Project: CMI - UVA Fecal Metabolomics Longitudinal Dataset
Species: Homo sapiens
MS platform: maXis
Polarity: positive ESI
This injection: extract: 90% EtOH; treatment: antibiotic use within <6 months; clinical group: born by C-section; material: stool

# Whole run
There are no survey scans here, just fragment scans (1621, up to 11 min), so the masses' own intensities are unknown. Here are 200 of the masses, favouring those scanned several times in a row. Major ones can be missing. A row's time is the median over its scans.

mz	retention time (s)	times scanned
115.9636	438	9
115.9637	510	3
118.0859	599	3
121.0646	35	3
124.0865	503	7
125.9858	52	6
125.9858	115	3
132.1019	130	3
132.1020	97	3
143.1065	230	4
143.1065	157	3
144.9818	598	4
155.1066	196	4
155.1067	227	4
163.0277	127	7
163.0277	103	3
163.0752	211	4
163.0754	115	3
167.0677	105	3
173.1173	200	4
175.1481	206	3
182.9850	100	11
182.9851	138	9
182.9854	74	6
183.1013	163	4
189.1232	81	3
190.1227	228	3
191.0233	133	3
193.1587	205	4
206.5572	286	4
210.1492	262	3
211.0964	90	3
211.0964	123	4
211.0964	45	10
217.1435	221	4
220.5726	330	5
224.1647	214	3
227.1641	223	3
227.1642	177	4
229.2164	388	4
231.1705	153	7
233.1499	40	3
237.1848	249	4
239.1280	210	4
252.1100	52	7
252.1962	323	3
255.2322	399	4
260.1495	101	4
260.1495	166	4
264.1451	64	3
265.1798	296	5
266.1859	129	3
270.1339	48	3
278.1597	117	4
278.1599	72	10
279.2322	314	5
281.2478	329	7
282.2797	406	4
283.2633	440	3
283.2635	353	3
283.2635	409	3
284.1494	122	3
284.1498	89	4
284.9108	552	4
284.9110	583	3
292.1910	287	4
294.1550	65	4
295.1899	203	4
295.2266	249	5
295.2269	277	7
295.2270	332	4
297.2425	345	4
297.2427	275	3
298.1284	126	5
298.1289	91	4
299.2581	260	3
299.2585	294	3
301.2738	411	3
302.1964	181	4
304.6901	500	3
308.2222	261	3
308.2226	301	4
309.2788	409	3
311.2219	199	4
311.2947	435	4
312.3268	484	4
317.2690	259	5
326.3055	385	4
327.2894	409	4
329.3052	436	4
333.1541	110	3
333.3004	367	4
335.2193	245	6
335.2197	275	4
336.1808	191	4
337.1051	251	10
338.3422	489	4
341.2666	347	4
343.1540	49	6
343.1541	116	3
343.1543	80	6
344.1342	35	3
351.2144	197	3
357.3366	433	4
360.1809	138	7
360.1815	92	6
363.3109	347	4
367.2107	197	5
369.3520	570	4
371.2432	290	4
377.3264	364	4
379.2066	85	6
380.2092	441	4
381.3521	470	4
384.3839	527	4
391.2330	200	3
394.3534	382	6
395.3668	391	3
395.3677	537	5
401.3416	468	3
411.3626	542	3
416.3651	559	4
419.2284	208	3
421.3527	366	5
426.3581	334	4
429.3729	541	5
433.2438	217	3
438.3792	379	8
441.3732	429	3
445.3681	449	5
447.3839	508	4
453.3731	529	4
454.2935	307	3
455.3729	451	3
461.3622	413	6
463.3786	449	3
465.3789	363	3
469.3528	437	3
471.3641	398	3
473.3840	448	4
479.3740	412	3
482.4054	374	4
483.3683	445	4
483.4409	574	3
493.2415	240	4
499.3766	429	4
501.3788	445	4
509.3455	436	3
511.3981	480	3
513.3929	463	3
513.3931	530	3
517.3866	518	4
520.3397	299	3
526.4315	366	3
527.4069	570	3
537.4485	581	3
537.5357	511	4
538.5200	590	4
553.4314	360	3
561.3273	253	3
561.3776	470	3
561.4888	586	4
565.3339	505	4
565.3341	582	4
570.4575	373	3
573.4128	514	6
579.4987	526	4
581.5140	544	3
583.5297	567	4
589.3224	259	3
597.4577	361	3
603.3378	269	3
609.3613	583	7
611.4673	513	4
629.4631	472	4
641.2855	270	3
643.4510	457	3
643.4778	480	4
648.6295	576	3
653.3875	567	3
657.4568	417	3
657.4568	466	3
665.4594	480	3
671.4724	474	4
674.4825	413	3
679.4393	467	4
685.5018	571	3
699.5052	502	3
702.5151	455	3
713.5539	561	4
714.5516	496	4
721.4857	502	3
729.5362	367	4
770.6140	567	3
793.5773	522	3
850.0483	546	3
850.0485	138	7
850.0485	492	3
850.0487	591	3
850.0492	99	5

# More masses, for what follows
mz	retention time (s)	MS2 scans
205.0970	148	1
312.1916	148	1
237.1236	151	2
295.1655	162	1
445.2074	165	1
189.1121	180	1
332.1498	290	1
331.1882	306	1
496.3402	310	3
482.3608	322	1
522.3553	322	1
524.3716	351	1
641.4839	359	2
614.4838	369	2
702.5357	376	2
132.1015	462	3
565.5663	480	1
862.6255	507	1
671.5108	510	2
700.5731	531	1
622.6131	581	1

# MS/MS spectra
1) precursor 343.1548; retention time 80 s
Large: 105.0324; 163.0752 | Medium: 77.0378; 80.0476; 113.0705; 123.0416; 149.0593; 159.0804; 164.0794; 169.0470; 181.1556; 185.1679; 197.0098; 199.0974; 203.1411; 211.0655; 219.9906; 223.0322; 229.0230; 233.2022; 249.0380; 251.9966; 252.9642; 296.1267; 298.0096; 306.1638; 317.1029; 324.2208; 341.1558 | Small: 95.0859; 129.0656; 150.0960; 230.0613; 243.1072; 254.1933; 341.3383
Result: [M+H]+ of C20H22O5; probably Di(propylene glycol) dibenzoate, CC(COCC(C)OC(=O)c1ccccc1)OC(=O)c1ccccc1 or a near isomer. Likely class: Benzene and substituted derivatives.
Structure candidates for C20H22O5 [M+H]+, most likely first:
Di(propylene glycol) dibenzoate, CC(COCC(C)OC(=O)c1ccccc1)OC(=O)c1ccccc1 44%
2-(2-benzoyloxypropoxy)propyl benzoate, CC(COC(=O)c1ccccc1)OCC(C)OC(=O)c1ccccc1 7%
3-(3-benzoyloxypropoxy)propyl benzoate, O=C(OCCCOCCCOC(=O)c1ccccc1)c1ccccc1 6%
something else 43%
Annotated peaks:
77.0378 C6H5+
95.0859 C7H11+
105.0324 C7H5O+
149.0593 C9H9O2+
159.0804 C11H11O+
163.0752 C10H11O2+

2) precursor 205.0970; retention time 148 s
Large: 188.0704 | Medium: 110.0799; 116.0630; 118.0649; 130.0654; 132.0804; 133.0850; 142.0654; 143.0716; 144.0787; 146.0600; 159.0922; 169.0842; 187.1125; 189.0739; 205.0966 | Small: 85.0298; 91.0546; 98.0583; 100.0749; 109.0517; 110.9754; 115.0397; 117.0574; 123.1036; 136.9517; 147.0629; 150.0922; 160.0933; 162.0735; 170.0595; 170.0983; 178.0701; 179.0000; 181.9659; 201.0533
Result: Likely Tryptophan, NC(Cc1c[nH]c2ccccc12)C(=O)O (C11H12N2O2, [M+H]+). Likely class: Indoles and derivatives.
Structure candidates for C11H12N2O2 [M+H]+, most likely first:
Tryptophan, NC(Cc1c[nH]c2ccccc12)C(=O)O 89%
something else 11%
Annotated peaks:
118.0649 C8H8N+ (*c1c[nH]c2ccccc12)
130.0654 C9H8N+ indolylmethyl (quinolinium)
132.0804 C9H10N+ (*Cc1c[nH]c2ccccc12)
142.0654 C10H8N+ (loss of CH5NO2)
146.0600 C9H8NO+ (loss of C2H5NO)
159.0922 C10H11N2+ tryptophan immonium
188.0704 C11H10NO2+ (loss of NH3)
205.0966 C11H13N2O2+ (precursor)

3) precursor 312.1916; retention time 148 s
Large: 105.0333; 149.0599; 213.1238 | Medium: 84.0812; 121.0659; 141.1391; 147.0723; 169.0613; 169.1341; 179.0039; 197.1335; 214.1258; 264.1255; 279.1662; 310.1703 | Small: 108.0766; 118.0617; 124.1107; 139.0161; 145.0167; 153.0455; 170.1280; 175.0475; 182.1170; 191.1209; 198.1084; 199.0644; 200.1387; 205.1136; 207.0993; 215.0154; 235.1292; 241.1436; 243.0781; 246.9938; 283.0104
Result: [M+H]+ of C15H25N3O4; probably Val-pro-pro, CC(C)C(N)C(=O)N1CCCC1C(=O)N1CCCC1C(=O)O or a near isomer. Likely class: Polypeptides. This scan alone may not settle the call.
Annotated peaks:
84.0812 C5H10N+
105.0333 C7H5O+
141.1391 C8H17N2+
149.0599 C9H9O2+
169.0613 C7H9N2O3+
169.1341 C9H17N2O+
182.1170 C10H16NO2+
200.1387 C9H18N3O2+
213.1238 C10H17N2O3+ (loss of C5H9NO)

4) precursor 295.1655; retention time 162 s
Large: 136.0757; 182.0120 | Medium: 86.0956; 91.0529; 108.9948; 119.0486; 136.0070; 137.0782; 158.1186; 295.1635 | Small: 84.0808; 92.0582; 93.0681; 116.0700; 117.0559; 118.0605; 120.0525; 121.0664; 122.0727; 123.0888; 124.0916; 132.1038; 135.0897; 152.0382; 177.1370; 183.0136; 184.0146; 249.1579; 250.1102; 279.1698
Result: [M+H]+ of C15H22N2O4; probably H-Tyr-Leu-OH, CC(C)CC(NC(=O)C(N)Cc1ccc(O)cc1)C(=O)O or a near isomer. Likely class: Carboxylic acids and derivatives.
Structure candidates for C15H22N2O4 [M+H]+, most likely first:
H-Tyr-Leu-OH, CC(C)CC(NC(=O)C(N)Cc1ccc(O)cc1)C(=O)O 6%
H-Tyr-Ile-OH, CCC(C)C(NC(=O)C(N)Cc1ccc(O)cc1)C(=O)O 4%
something else 90%
Annotated peaks:
86.0956 C5H12N+
119.0486 C8H7O+
136.0757 C8H10NO+
295.1635 C15H23N2O4+ (precursor)

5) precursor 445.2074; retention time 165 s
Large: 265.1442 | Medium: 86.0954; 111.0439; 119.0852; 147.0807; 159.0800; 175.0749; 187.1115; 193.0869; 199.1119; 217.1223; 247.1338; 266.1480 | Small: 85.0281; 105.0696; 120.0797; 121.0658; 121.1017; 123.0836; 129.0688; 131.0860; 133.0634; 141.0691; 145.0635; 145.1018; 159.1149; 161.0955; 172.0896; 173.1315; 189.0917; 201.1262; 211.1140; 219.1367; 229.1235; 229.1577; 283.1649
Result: Tentatively dihydrophaseic acid 4-O-glucoside, CC(C=CC1(O)C2(C)COC1(C)CC(OC1OC(CO)C(O)C(O)C1O)C2)=CC(=O)O or a related isomer (C21H32O10, [M+H]+).

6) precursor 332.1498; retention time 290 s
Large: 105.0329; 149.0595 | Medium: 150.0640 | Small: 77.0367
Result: C18H18O5, seen as [M+NH4]+; assigned to Diethylene glycol dibenzoate, O=C(OCCOCCOC(=O)c1ccccc1)c1ccccc1. Likely class: Benzene and substituted derivatives.
Structure candidates for C18H18O5 [M+NH4]+, most likely first:
Diethylene glycol dibenzoate, O=C(OCCOCCOC(=O)c1ccccc1)c1ccccc1 97%
something else 3%
Annotated peaks:
105.0329 C7H5O+ benzoyl
149.0595 C9H9O2+ (*CCOC(=O)c1ccccc1)

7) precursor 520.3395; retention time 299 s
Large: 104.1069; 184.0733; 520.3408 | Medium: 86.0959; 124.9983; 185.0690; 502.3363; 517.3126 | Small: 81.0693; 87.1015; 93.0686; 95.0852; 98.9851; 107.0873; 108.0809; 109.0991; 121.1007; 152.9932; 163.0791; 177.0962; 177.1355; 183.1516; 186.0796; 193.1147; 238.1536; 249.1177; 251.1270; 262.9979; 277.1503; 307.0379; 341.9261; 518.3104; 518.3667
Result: LPC 18:2, C26H50NO7P, [M+H]+; lysophosphatidylcholine by its class-specific fragments.
Annotated peaks:
86.0959 C5H12N+
104.1069 C5H14NO+
184.0733 C5H15NO4P+
520.3408 C26H51NO7P+ (precursor)

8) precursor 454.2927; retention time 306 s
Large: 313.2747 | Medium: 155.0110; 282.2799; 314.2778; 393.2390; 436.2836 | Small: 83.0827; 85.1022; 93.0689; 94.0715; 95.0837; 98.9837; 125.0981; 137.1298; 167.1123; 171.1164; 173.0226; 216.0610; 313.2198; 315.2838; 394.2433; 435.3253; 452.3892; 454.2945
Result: [M+H]+ of LPE 16:0, C21H44NO7P (rule-based lipid annotation).
Annotated peaks:
155.0110 C3H8O5P+
393.2390 C19H38O6P+ (loss of C2H7NO)
454.2945 C21H45NO7P+ (precursor)

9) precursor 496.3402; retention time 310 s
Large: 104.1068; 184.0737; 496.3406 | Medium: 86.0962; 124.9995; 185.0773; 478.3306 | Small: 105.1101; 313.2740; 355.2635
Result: [M+H]+ of LPC 16:0, C24H50NO7P (rule-based lipid annotation). The spectrum gives chain length, not branching or attachment site.
Annotated peaks:
86.0962 C5H12N+
104.1068 C5H14NO+
124.9995 C2H6O4P+
184.0737 C5H15NO4P+
313.2740 C19H37O3+
496.3406 C24H51NO7P+ (precursor)

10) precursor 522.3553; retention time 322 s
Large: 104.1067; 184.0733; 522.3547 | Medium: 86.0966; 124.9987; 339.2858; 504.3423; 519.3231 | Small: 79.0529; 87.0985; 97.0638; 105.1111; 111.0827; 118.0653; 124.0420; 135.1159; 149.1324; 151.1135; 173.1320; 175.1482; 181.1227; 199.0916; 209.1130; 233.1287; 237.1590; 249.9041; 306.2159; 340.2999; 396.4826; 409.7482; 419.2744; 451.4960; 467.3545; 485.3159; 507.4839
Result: Level 3: LPC 18:1 | C26H52NO7P | [M+H]+.
Annotated peaks:
86.0966 C5H12N+
104.1067 C5H14NO+
124.9987 C2H6O4P+
175.1482 C13H19+
184.0733 C5H15NO4P+
504.3423 C26H51NO6P+ (loss of H2O)
522.3547 C26H53NO7P+ (precursor)

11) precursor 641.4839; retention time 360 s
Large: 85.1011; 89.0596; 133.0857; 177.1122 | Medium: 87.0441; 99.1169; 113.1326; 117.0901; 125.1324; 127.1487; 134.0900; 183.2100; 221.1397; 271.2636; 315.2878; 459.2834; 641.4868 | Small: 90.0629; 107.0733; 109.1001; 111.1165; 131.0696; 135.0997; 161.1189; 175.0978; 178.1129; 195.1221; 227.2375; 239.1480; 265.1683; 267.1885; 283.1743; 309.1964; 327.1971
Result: Tentatively C13-Alcohol-10-ethoxylate, CCCCCCCCCCCCCOCCOCCOCCOCCOCCOCCOCCOCCOCCOCCO or a related isomer (C33H68O11, [M+H]+). Likely class: Organooxygen compounds.
Structure candidates for C33H68O11 [M+H]+, most likely first:
C13-Alcohol-10-ethoxylate, CCCCCCCCCCCCCOCCOCCOCCOCCOCCOCCOCCOCCOCCOCCO 34%
CC(C)CCCCCCCCCCOCCOCCOCCOCCOCCOCCOCCOCCOCCOCCO 3%
something else 63%
Annotated peaks:
85.1011 C6H13+
87.0441 C4H7O2+
89.0596 C4H9O2+
99.1169 C7H15+
113.1326 C8H17+
117.0901 C6H13O2+
125.1324 C9H17+
127.1487 C9H19+
131.0696 C6H11O3+
133.0857 C6H13O3+
177.1122 C8H17O4+
183.2100 C13H27+
227.2375 C15H31O+
271.2636 C17H35O2+
315.2878 C19H39O3+
641.4868 C33H69O11+ (precursor)

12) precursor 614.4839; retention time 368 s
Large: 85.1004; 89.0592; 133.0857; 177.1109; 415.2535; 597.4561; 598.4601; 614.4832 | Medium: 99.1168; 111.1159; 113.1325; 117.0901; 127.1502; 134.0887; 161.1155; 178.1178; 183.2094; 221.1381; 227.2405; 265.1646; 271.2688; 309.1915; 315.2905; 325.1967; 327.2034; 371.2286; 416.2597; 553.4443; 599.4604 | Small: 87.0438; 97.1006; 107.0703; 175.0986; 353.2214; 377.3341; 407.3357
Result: Tentatively CCCCCCCCCCCCCOCCOCCOCCOCCOCCOCCOCCOCCOCCO or a related isomer (C31H64O10, [M+NH4]+). Likely class: Organooxygen compounds.
Structure candidates for C31H64O10 [M+NH4]+, most likely first:
CCCCCCCCCCCCCOCCOCCOCCOCCOCCOCCOCCOCCOCCO 37%
CC(C)CCCCCCCCCCOCCOCCOCCOCCOCCOCCOCCOCCOCCO 6%
CCCCCCCCCCC(C)COCCOCCOCCOCCOCCOCCOCCOCCOCCO 4%
something else 53%
Annotated peaks:
85.1004 C6H13+
87.0438 C4H7O2+
89.0592 C4H9O2+
99.1168 C7H15+
111.1159 C8H15+
113.1325 C8H17+
117.0901 C6H13O2+
133.0857 C6H13O3+
177.1109 C8H17O4+
183.2094 C13H27+
221.1381 C10H21O5+
265.1646 C12H25O6+
315.2905 C22H37N+•
415.2535 C18H39O10+
597.4561 C31H65O10+ (loss of NH3)
614.4832 C31H68NO10+ (precursor)

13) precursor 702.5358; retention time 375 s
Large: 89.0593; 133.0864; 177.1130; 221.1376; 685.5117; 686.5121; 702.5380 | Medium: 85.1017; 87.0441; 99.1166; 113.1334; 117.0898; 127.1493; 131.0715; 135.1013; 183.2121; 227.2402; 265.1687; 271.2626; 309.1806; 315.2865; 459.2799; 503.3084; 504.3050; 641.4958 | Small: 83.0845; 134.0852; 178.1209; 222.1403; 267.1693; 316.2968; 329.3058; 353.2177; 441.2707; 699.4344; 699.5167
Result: Tentatively CCCCCCCCCCCCCOCCOCCOCCOCCOCCOCCOCCOCCOCCOCCOCCO or a related isomer (C35H72O12, [M+NH4]+). Likely class: Organooxygen compounds.
Structure candidates for C35H72O12 [M+NH4]+, most likely first:
CCCCCCCCCCCCCOCCOCCOCCOCCOCCOCCOCCOCCOCCOCCOCCO 41%
CC(C)CCCCCCCCCCOCCOCCOCCOCCOCCOCCOCCOCCOCCOCCOCCO 7%
something else 52%
Annotated peaks:
85.1017 C6H13+
87.0441 C4H7O2+
89.0593 C4H9O2+
99.1166 C7H15+
133.0864 C6H13O3+
135.1013 C6H15O3+
221.1376 C10H21O5+
271.2626 C17H35O2+
459.2799 C20H43O11+
702.5380 C35H76NO12+ (precursor)

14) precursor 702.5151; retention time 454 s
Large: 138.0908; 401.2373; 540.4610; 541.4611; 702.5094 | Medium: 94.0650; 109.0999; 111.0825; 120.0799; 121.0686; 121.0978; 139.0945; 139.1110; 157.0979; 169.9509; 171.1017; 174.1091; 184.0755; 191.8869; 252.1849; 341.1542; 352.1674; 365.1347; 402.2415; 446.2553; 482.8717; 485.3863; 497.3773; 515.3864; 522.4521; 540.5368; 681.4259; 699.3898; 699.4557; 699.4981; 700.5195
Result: Tentatively the lipid HexCer 32:2;O4 (C38H71NO10, [M+H]+).
Annotated peaks:
94.0650 C6H8N+
120.0799 C8H10N+
138.0908 C8H12NO+
139.1110 C9H15O+
171.1017 C9H15O3+
184.0755 C12H10NO+
352.1674 C22H24O4+•
401.2373 C17H37O10+
522.4521 C32H60NO4+
540.4610 C32H62NO5+
541.4611 C36H61O3+
702.5094 C38H72NO10+ (precursor)

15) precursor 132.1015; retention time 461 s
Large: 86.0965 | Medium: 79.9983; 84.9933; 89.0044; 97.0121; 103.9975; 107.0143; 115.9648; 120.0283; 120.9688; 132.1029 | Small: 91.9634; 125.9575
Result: Tentatively Leucine, CC(C)CC(N)C(=O)O or a related isomer (C6H13NO2, [M+H]+). Likely class: Carboxylic acids and derivatives.
Annotated peaks:
86.0965 C5H12N+ (loss of CH2O2)
132.1029 C6H14NO2+ (precursor)

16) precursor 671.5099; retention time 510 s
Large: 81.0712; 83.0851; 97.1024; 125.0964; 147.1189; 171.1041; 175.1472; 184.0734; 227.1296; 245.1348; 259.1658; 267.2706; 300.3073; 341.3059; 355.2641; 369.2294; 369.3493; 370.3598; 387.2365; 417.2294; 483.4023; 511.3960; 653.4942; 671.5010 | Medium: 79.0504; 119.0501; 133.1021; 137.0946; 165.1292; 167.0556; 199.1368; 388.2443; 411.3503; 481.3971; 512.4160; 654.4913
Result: Tentatively the lipid PE-Cer 33:0;O2 (C35H73N2O6P, [M+Na]+). This ion alone may not settle the call.
Annotated peaks:
83.0851 C6H11+
125.0964 C8H13O+
175.1472 C13H19+
387.2365 C17H37N2NaO4P+
671.5010 C35H73N2NaO6P+ (precursor)

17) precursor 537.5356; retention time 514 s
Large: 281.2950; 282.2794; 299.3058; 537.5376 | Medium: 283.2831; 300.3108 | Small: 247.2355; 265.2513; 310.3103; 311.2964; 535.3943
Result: Tentatively N-[2-(hexadecanoylamino)ethyl]hexadecanamide, CCCCCCCCCCCCCCCC(=O)NCCNC(=O)CCCCCCCCCCCCCCC or a related isomer (C34H68N2O2, [M+H]+). Likely class: Fatty Acyls.
Annotated peaks:
281.2950 C18H37N2+
282.2794 C18H36NO+
299.3058 C18H39N2O+
537.5376 C34H69N2O2+ (precursor)

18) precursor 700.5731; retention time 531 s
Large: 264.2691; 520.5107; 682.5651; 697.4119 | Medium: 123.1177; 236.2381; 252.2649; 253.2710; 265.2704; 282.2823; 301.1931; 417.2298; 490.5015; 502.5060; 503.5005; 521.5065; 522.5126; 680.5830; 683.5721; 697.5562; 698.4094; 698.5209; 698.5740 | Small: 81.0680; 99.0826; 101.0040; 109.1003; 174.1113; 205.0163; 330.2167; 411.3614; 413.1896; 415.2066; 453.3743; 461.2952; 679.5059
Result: Lipid: HexCer 18:1;O2/16:0 (C40H77NO8, [M+H]+). Double-bond positions are not determined.
Annotated peaks:
109.1003 C8H13+
174.1113 C8H16NO3+
264.2691 C18H34N+
521.5065 C38H65+

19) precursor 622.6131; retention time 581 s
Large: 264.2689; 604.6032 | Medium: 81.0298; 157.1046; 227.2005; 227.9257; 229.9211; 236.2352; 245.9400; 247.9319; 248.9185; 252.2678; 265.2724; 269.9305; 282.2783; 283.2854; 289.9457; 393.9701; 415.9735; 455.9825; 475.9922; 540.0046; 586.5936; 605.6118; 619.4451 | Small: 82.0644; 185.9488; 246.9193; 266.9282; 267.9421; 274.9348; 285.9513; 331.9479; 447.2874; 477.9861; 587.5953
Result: Fragments are those of a ceramide. Mass fits Cer 18:1;O2/22:0, C40H79NO3, as [M+H]+.
Annotated peaks:
82.0644 C5H8N+
227.2005 C14H27O2+
252.2678 C17H34N+
264.2689 C18H34N+
282.2783 C18H36NO+
604.6032 C40H78NO2+ (loss of H2O)

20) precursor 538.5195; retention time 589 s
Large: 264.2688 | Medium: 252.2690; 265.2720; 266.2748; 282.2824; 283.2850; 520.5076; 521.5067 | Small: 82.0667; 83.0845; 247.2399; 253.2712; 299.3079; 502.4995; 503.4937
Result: C34H67NO3, seen as [M+H]+: Cer 18:1;O2/16:0. Class: ceramide.
Annotated peaks:
252.2690 C17H34N+
264.2688 C18H34N+
520.5076 C34H66NO2+ (loss of H2O)

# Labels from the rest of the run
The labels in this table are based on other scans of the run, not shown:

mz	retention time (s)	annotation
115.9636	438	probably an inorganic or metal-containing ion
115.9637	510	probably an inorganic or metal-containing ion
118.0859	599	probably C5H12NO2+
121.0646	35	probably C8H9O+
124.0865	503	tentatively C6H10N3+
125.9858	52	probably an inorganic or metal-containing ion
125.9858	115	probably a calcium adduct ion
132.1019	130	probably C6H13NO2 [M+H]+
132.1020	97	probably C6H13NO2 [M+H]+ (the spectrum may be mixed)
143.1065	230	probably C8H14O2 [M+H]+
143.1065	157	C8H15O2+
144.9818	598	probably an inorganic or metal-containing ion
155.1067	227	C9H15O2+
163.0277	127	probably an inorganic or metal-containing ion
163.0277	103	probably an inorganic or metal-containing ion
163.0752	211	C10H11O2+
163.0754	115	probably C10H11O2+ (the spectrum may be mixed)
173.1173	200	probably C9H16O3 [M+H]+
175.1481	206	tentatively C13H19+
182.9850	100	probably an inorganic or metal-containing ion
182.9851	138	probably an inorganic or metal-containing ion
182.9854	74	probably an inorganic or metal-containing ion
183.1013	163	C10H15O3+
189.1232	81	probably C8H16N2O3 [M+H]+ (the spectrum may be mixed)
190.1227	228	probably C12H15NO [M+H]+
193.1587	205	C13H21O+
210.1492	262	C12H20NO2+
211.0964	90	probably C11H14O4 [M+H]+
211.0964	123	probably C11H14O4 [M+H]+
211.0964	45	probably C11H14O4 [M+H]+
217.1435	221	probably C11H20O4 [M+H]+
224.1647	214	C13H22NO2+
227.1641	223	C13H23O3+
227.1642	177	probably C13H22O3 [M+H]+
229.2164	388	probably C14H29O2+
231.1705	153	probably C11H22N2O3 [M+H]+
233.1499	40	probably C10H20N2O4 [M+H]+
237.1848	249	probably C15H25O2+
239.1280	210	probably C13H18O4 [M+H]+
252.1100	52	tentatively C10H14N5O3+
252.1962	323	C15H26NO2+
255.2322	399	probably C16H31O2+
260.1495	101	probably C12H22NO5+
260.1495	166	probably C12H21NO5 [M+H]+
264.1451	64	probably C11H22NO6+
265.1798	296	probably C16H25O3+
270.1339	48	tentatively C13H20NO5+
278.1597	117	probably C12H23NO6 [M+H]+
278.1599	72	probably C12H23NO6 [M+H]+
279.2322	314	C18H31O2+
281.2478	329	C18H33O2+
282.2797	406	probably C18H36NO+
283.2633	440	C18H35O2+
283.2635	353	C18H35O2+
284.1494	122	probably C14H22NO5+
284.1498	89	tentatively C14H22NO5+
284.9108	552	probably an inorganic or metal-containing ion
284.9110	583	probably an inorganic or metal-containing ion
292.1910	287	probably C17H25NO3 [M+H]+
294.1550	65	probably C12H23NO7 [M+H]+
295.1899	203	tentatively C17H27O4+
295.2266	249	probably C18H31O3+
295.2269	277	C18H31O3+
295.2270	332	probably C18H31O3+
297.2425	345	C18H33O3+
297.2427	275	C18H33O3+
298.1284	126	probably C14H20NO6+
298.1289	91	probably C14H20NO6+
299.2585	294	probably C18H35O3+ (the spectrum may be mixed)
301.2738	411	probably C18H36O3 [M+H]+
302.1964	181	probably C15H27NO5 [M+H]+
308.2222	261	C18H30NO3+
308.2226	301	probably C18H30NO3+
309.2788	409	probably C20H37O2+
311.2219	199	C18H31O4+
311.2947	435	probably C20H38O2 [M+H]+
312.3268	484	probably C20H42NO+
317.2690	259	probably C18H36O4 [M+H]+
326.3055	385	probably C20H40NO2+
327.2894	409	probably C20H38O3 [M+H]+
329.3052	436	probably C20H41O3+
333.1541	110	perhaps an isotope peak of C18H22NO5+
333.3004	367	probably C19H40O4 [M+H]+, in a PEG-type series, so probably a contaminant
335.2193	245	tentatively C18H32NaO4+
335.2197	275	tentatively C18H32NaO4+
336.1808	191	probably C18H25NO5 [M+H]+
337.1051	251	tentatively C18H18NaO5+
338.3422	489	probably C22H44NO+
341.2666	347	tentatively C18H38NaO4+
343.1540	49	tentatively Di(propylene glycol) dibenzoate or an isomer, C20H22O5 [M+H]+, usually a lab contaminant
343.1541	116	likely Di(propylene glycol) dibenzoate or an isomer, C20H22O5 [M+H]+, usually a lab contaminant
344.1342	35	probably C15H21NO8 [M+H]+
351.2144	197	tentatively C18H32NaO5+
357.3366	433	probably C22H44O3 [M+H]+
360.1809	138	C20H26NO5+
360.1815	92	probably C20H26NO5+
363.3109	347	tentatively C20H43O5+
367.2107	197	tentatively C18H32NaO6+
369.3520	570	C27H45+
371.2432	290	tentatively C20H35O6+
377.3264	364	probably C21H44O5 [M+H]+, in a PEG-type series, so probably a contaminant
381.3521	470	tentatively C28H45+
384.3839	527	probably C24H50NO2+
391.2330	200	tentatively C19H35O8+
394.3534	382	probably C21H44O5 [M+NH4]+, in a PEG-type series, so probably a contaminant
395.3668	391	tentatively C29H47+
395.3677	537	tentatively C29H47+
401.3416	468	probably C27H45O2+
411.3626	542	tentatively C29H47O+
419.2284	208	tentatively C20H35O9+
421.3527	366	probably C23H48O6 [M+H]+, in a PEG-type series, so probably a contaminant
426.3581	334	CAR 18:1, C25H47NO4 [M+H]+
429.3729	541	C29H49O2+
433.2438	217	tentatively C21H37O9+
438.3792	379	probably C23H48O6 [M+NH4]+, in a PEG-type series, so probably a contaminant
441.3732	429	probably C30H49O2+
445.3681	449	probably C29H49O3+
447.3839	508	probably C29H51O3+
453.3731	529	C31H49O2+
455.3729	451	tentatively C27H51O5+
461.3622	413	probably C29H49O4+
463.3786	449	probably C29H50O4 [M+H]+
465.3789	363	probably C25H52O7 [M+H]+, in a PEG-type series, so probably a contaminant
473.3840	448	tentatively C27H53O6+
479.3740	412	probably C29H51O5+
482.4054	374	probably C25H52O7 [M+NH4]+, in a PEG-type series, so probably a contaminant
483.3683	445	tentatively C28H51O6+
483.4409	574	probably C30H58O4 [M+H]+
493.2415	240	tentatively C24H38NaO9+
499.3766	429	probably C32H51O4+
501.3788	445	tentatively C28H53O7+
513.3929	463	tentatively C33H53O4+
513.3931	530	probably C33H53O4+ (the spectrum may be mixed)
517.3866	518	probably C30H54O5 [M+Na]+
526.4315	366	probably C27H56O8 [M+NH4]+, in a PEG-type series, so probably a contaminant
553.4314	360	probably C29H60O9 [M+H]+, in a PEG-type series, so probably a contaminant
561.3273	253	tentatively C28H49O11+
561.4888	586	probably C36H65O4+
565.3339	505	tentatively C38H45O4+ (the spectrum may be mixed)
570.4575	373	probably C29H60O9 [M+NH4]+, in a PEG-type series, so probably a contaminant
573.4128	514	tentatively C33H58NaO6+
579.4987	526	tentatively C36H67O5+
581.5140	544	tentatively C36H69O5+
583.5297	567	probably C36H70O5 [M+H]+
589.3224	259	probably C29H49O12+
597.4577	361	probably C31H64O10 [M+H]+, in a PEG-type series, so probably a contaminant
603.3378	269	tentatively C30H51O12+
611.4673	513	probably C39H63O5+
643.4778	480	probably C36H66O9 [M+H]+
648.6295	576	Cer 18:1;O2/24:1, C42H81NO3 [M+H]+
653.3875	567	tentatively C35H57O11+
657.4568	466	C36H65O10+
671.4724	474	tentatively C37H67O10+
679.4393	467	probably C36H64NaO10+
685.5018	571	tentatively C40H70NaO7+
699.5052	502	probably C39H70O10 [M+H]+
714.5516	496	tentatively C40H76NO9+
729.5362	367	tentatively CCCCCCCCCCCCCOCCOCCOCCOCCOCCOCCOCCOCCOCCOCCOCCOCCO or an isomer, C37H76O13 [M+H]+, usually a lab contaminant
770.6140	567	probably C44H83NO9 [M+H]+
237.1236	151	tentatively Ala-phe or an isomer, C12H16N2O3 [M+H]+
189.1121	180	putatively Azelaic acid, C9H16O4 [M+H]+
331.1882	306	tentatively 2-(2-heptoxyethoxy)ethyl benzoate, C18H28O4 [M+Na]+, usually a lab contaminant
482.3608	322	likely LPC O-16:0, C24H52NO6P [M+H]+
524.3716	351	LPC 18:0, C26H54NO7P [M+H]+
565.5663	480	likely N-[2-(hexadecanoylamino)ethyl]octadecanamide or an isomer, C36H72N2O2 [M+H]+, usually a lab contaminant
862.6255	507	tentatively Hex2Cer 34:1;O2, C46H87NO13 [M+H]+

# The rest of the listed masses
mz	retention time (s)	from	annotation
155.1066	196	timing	probably [M+H-H2O]+ of the molecule that gives 173.1173 (C9H16O3)
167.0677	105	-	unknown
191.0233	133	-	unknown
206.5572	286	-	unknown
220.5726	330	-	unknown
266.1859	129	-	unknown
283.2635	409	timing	probably [M+H-H2O]+ of the molecule that gives 301.2738 (C18H36O3)
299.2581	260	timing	probably [M+H-H2O]+ of the molecule that gives 317.2690 (C18H36O4)
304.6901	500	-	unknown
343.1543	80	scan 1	likely Di(propylene glycol) dibenzoate or an isomer, C20H22O5 [M+H]+, usually a lab contaminant
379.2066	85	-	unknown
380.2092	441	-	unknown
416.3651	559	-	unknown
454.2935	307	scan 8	LPE 16:0, C21H44NO7P [M+H]+
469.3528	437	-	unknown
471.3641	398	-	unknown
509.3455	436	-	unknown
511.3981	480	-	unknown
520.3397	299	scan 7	LPC 18:2, C26H50NO7P [M+H]+
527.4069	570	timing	probably [M+2Na-H]+ of the molecule that gives 483.4409 (C30H58O4)
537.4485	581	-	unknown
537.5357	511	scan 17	tentatively N-[2-(hexadecanoylamino)ethyl]hexadecanamide or an isomer, C34H68N2O2 [M+H]+, usually a lab contaminant
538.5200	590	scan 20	putatively Cer 18:1;O2/16:0, C34H67NO3 [M+H]+
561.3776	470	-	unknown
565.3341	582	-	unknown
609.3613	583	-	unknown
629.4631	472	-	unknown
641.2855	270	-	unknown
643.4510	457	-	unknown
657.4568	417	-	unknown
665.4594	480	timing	probably [M+Na]+ of the molecule that gives 643.4778 (C36H66O9)
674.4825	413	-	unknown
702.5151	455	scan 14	tentatively HexCer 32:2;O4, C38H71NO10 [M+H]+
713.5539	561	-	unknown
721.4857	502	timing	probably [M+Na]+ of the molecule that gives 699.5052 (C39H70O10)
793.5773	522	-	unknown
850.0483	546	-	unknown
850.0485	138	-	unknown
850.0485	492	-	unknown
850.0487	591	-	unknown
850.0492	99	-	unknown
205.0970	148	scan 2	likely Tryptophan, C11H12N2O2 [M+H]+
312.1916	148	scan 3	likely Val-pro-pro or an isomer, C15H25N3O4 [M+H]+
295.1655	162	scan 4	likely H-Tyr-Leu-OH or an isomer, C15H22N2O4 [M+H]+
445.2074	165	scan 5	tentatively dihydrophaseic acid 4-O-glucoside or an isomer, C21H32O10 [M+H]+
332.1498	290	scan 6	Diethylene glycol dibenzoate, C18H18O5 [M+NH4]+, usually a lab contaminant
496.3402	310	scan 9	LPC 16:0, C24H50NO7P [M+H]+
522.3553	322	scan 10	LPC 18:1, C26H52NO7P [M+H]+
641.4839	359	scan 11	tentatively C13-Alcohol-10-ethoxylate or an isomer, C33H68O11 [M+H]+, usually a lab contaminant
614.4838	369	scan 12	tentatively CCCCCCCCCCCCCOCCOCCOCCOCCOCCOCCOCCOCCOCCO or an isomer, C31H64O10 [M+NH4]+, usually a lab contaminant
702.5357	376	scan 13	tentatively CCCCCCCCCCCCCOCCOCCOCCOCCOCCOCCOCCOCCOCCOCCOCCO or an isomer, C35H72O12 [M+NH4]+, usually a lab contaminant
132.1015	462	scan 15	tentatively Leucine or an isomer, C6H13NO2 [M+H]+
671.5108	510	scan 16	tentatively PE-Cer 33:0;O2, C35H73N2O6P [M+Na]+
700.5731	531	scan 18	HexCer 18:1;O2/16:0, C40H77NO8 [M+H]+
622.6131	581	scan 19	Cer 18:1;O2/22:0, C40H79NO3 [M+H]+

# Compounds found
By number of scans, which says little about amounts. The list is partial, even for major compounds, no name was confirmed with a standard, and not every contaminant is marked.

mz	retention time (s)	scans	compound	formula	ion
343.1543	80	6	likely Di(propylene glycol) dibenzoate or an isomer, usually a lab contaminant	C20H22O5	[M+H]+
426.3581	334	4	CAR 18:1	C25H47NO4	[M+H]+
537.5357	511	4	tentatively N-[2-(hexadecanoylamino)ethyl]hexadecanamide or an isomer, usually a lab contaminant	C34H68N2O2	[M+H]+
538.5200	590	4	putatively Cer 18:1;O2/16:0	C34H67NO3	[M+H]+
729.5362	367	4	tentatively CCCCCCCCCCCCCOCCOCCOCCOCCOCCOCCOCCOCCOCCOCCOCCOCCO or an isomer, usually a lab contaminant	C37H76O13	[M+H]+
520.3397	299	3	LPC 18:2	C26H50NO7P	[M+H]+
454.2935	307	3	LPE 16:0	C21H44NO7P	[M+H]+
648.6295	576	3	Cer 18:1;O2/24:1	C42H81NO3	[M+H]+
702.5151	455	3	tentatively HexCer 32:2;O4	C38H71NO10	[M+H]+
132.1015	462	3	tentatively Leucine or an isomer	C6H13NO2	[M+H]+
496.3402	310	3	LPC 16:0	C24H50NO7P	[M+H]+
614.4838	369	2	tentatively CCCCCCCCCCCCCOCCOCCOCCOCCOCCOCCOCCOCCOCCO or an isomer, usually a lab contaminant	C31H64O10	[M+NH4]+
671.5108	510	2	tentatively PE-Cer 33:0;O2	C35H73N2O6P	[M+Na]+
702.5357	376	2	tentatively CCCCCCCCCCCCCOCCOCCOCCOCCOCCOCCOCCOCCOCCOCCOCCO or an isomer, usually a lab contaminant	C35H72O12	[M+NH4]+
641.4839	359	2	tentatively C13-Alcohol-10-ethoxylate or an isomer, usually a lab contaminant	C33H68O11	[M+H]+
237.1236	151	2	tentatively Ala-phe or an isomer	C12H16N2O3	[M+H]+
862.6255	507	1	tentatively Hex2Cer 34:1;O2	C46H87NO13	[M+H]+
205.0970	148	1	likely Tryptophan	C11H12N2O2	[M+H]+
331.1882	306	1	tentatively 2-(2-heptoxyethoxy)ethyl benzoate, usually a lab contaminant	C18H28O4	[M+Na]+
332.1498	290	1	Diethylene glycol dibenzoate, usually a lab contaminant	C18H18O5	[M+NH4]+
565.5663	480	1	likely N-[2-(hexadecanoylamino)ethyl]octadecanamide or an isomer, usually a lab contaminant	C36H72N2O2	[M+H]+
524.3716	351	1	LPC 18:0	C26H54NO7P	[M+H]+
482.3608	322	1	likely LPC O-16:0	C24H52NO6P	[M+H]+
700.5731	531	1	HexCer 18:1;O2/16:0	C40H77NO8	[M+H]+
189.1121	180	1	putatively Azelaic acid	C9H16O4	[M+H]+
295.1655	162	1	likely H-Tyr-Leu-OH or an isomer	C15H22N2O4	[M+H]+
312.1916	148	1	likely Val-pro-pro or an isomer	C15H25N3O4	[M+H]+
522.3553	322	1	LPC 18:1	C26H52NO7P	[M+H]+
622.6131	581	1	Cer 18:1;O2/22:0	C40H79NO3	[M+H]+
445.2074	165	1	tentatively dihydrophaseic acid 4-O-glucoside or an isomer	C21H32O10	[M+H]+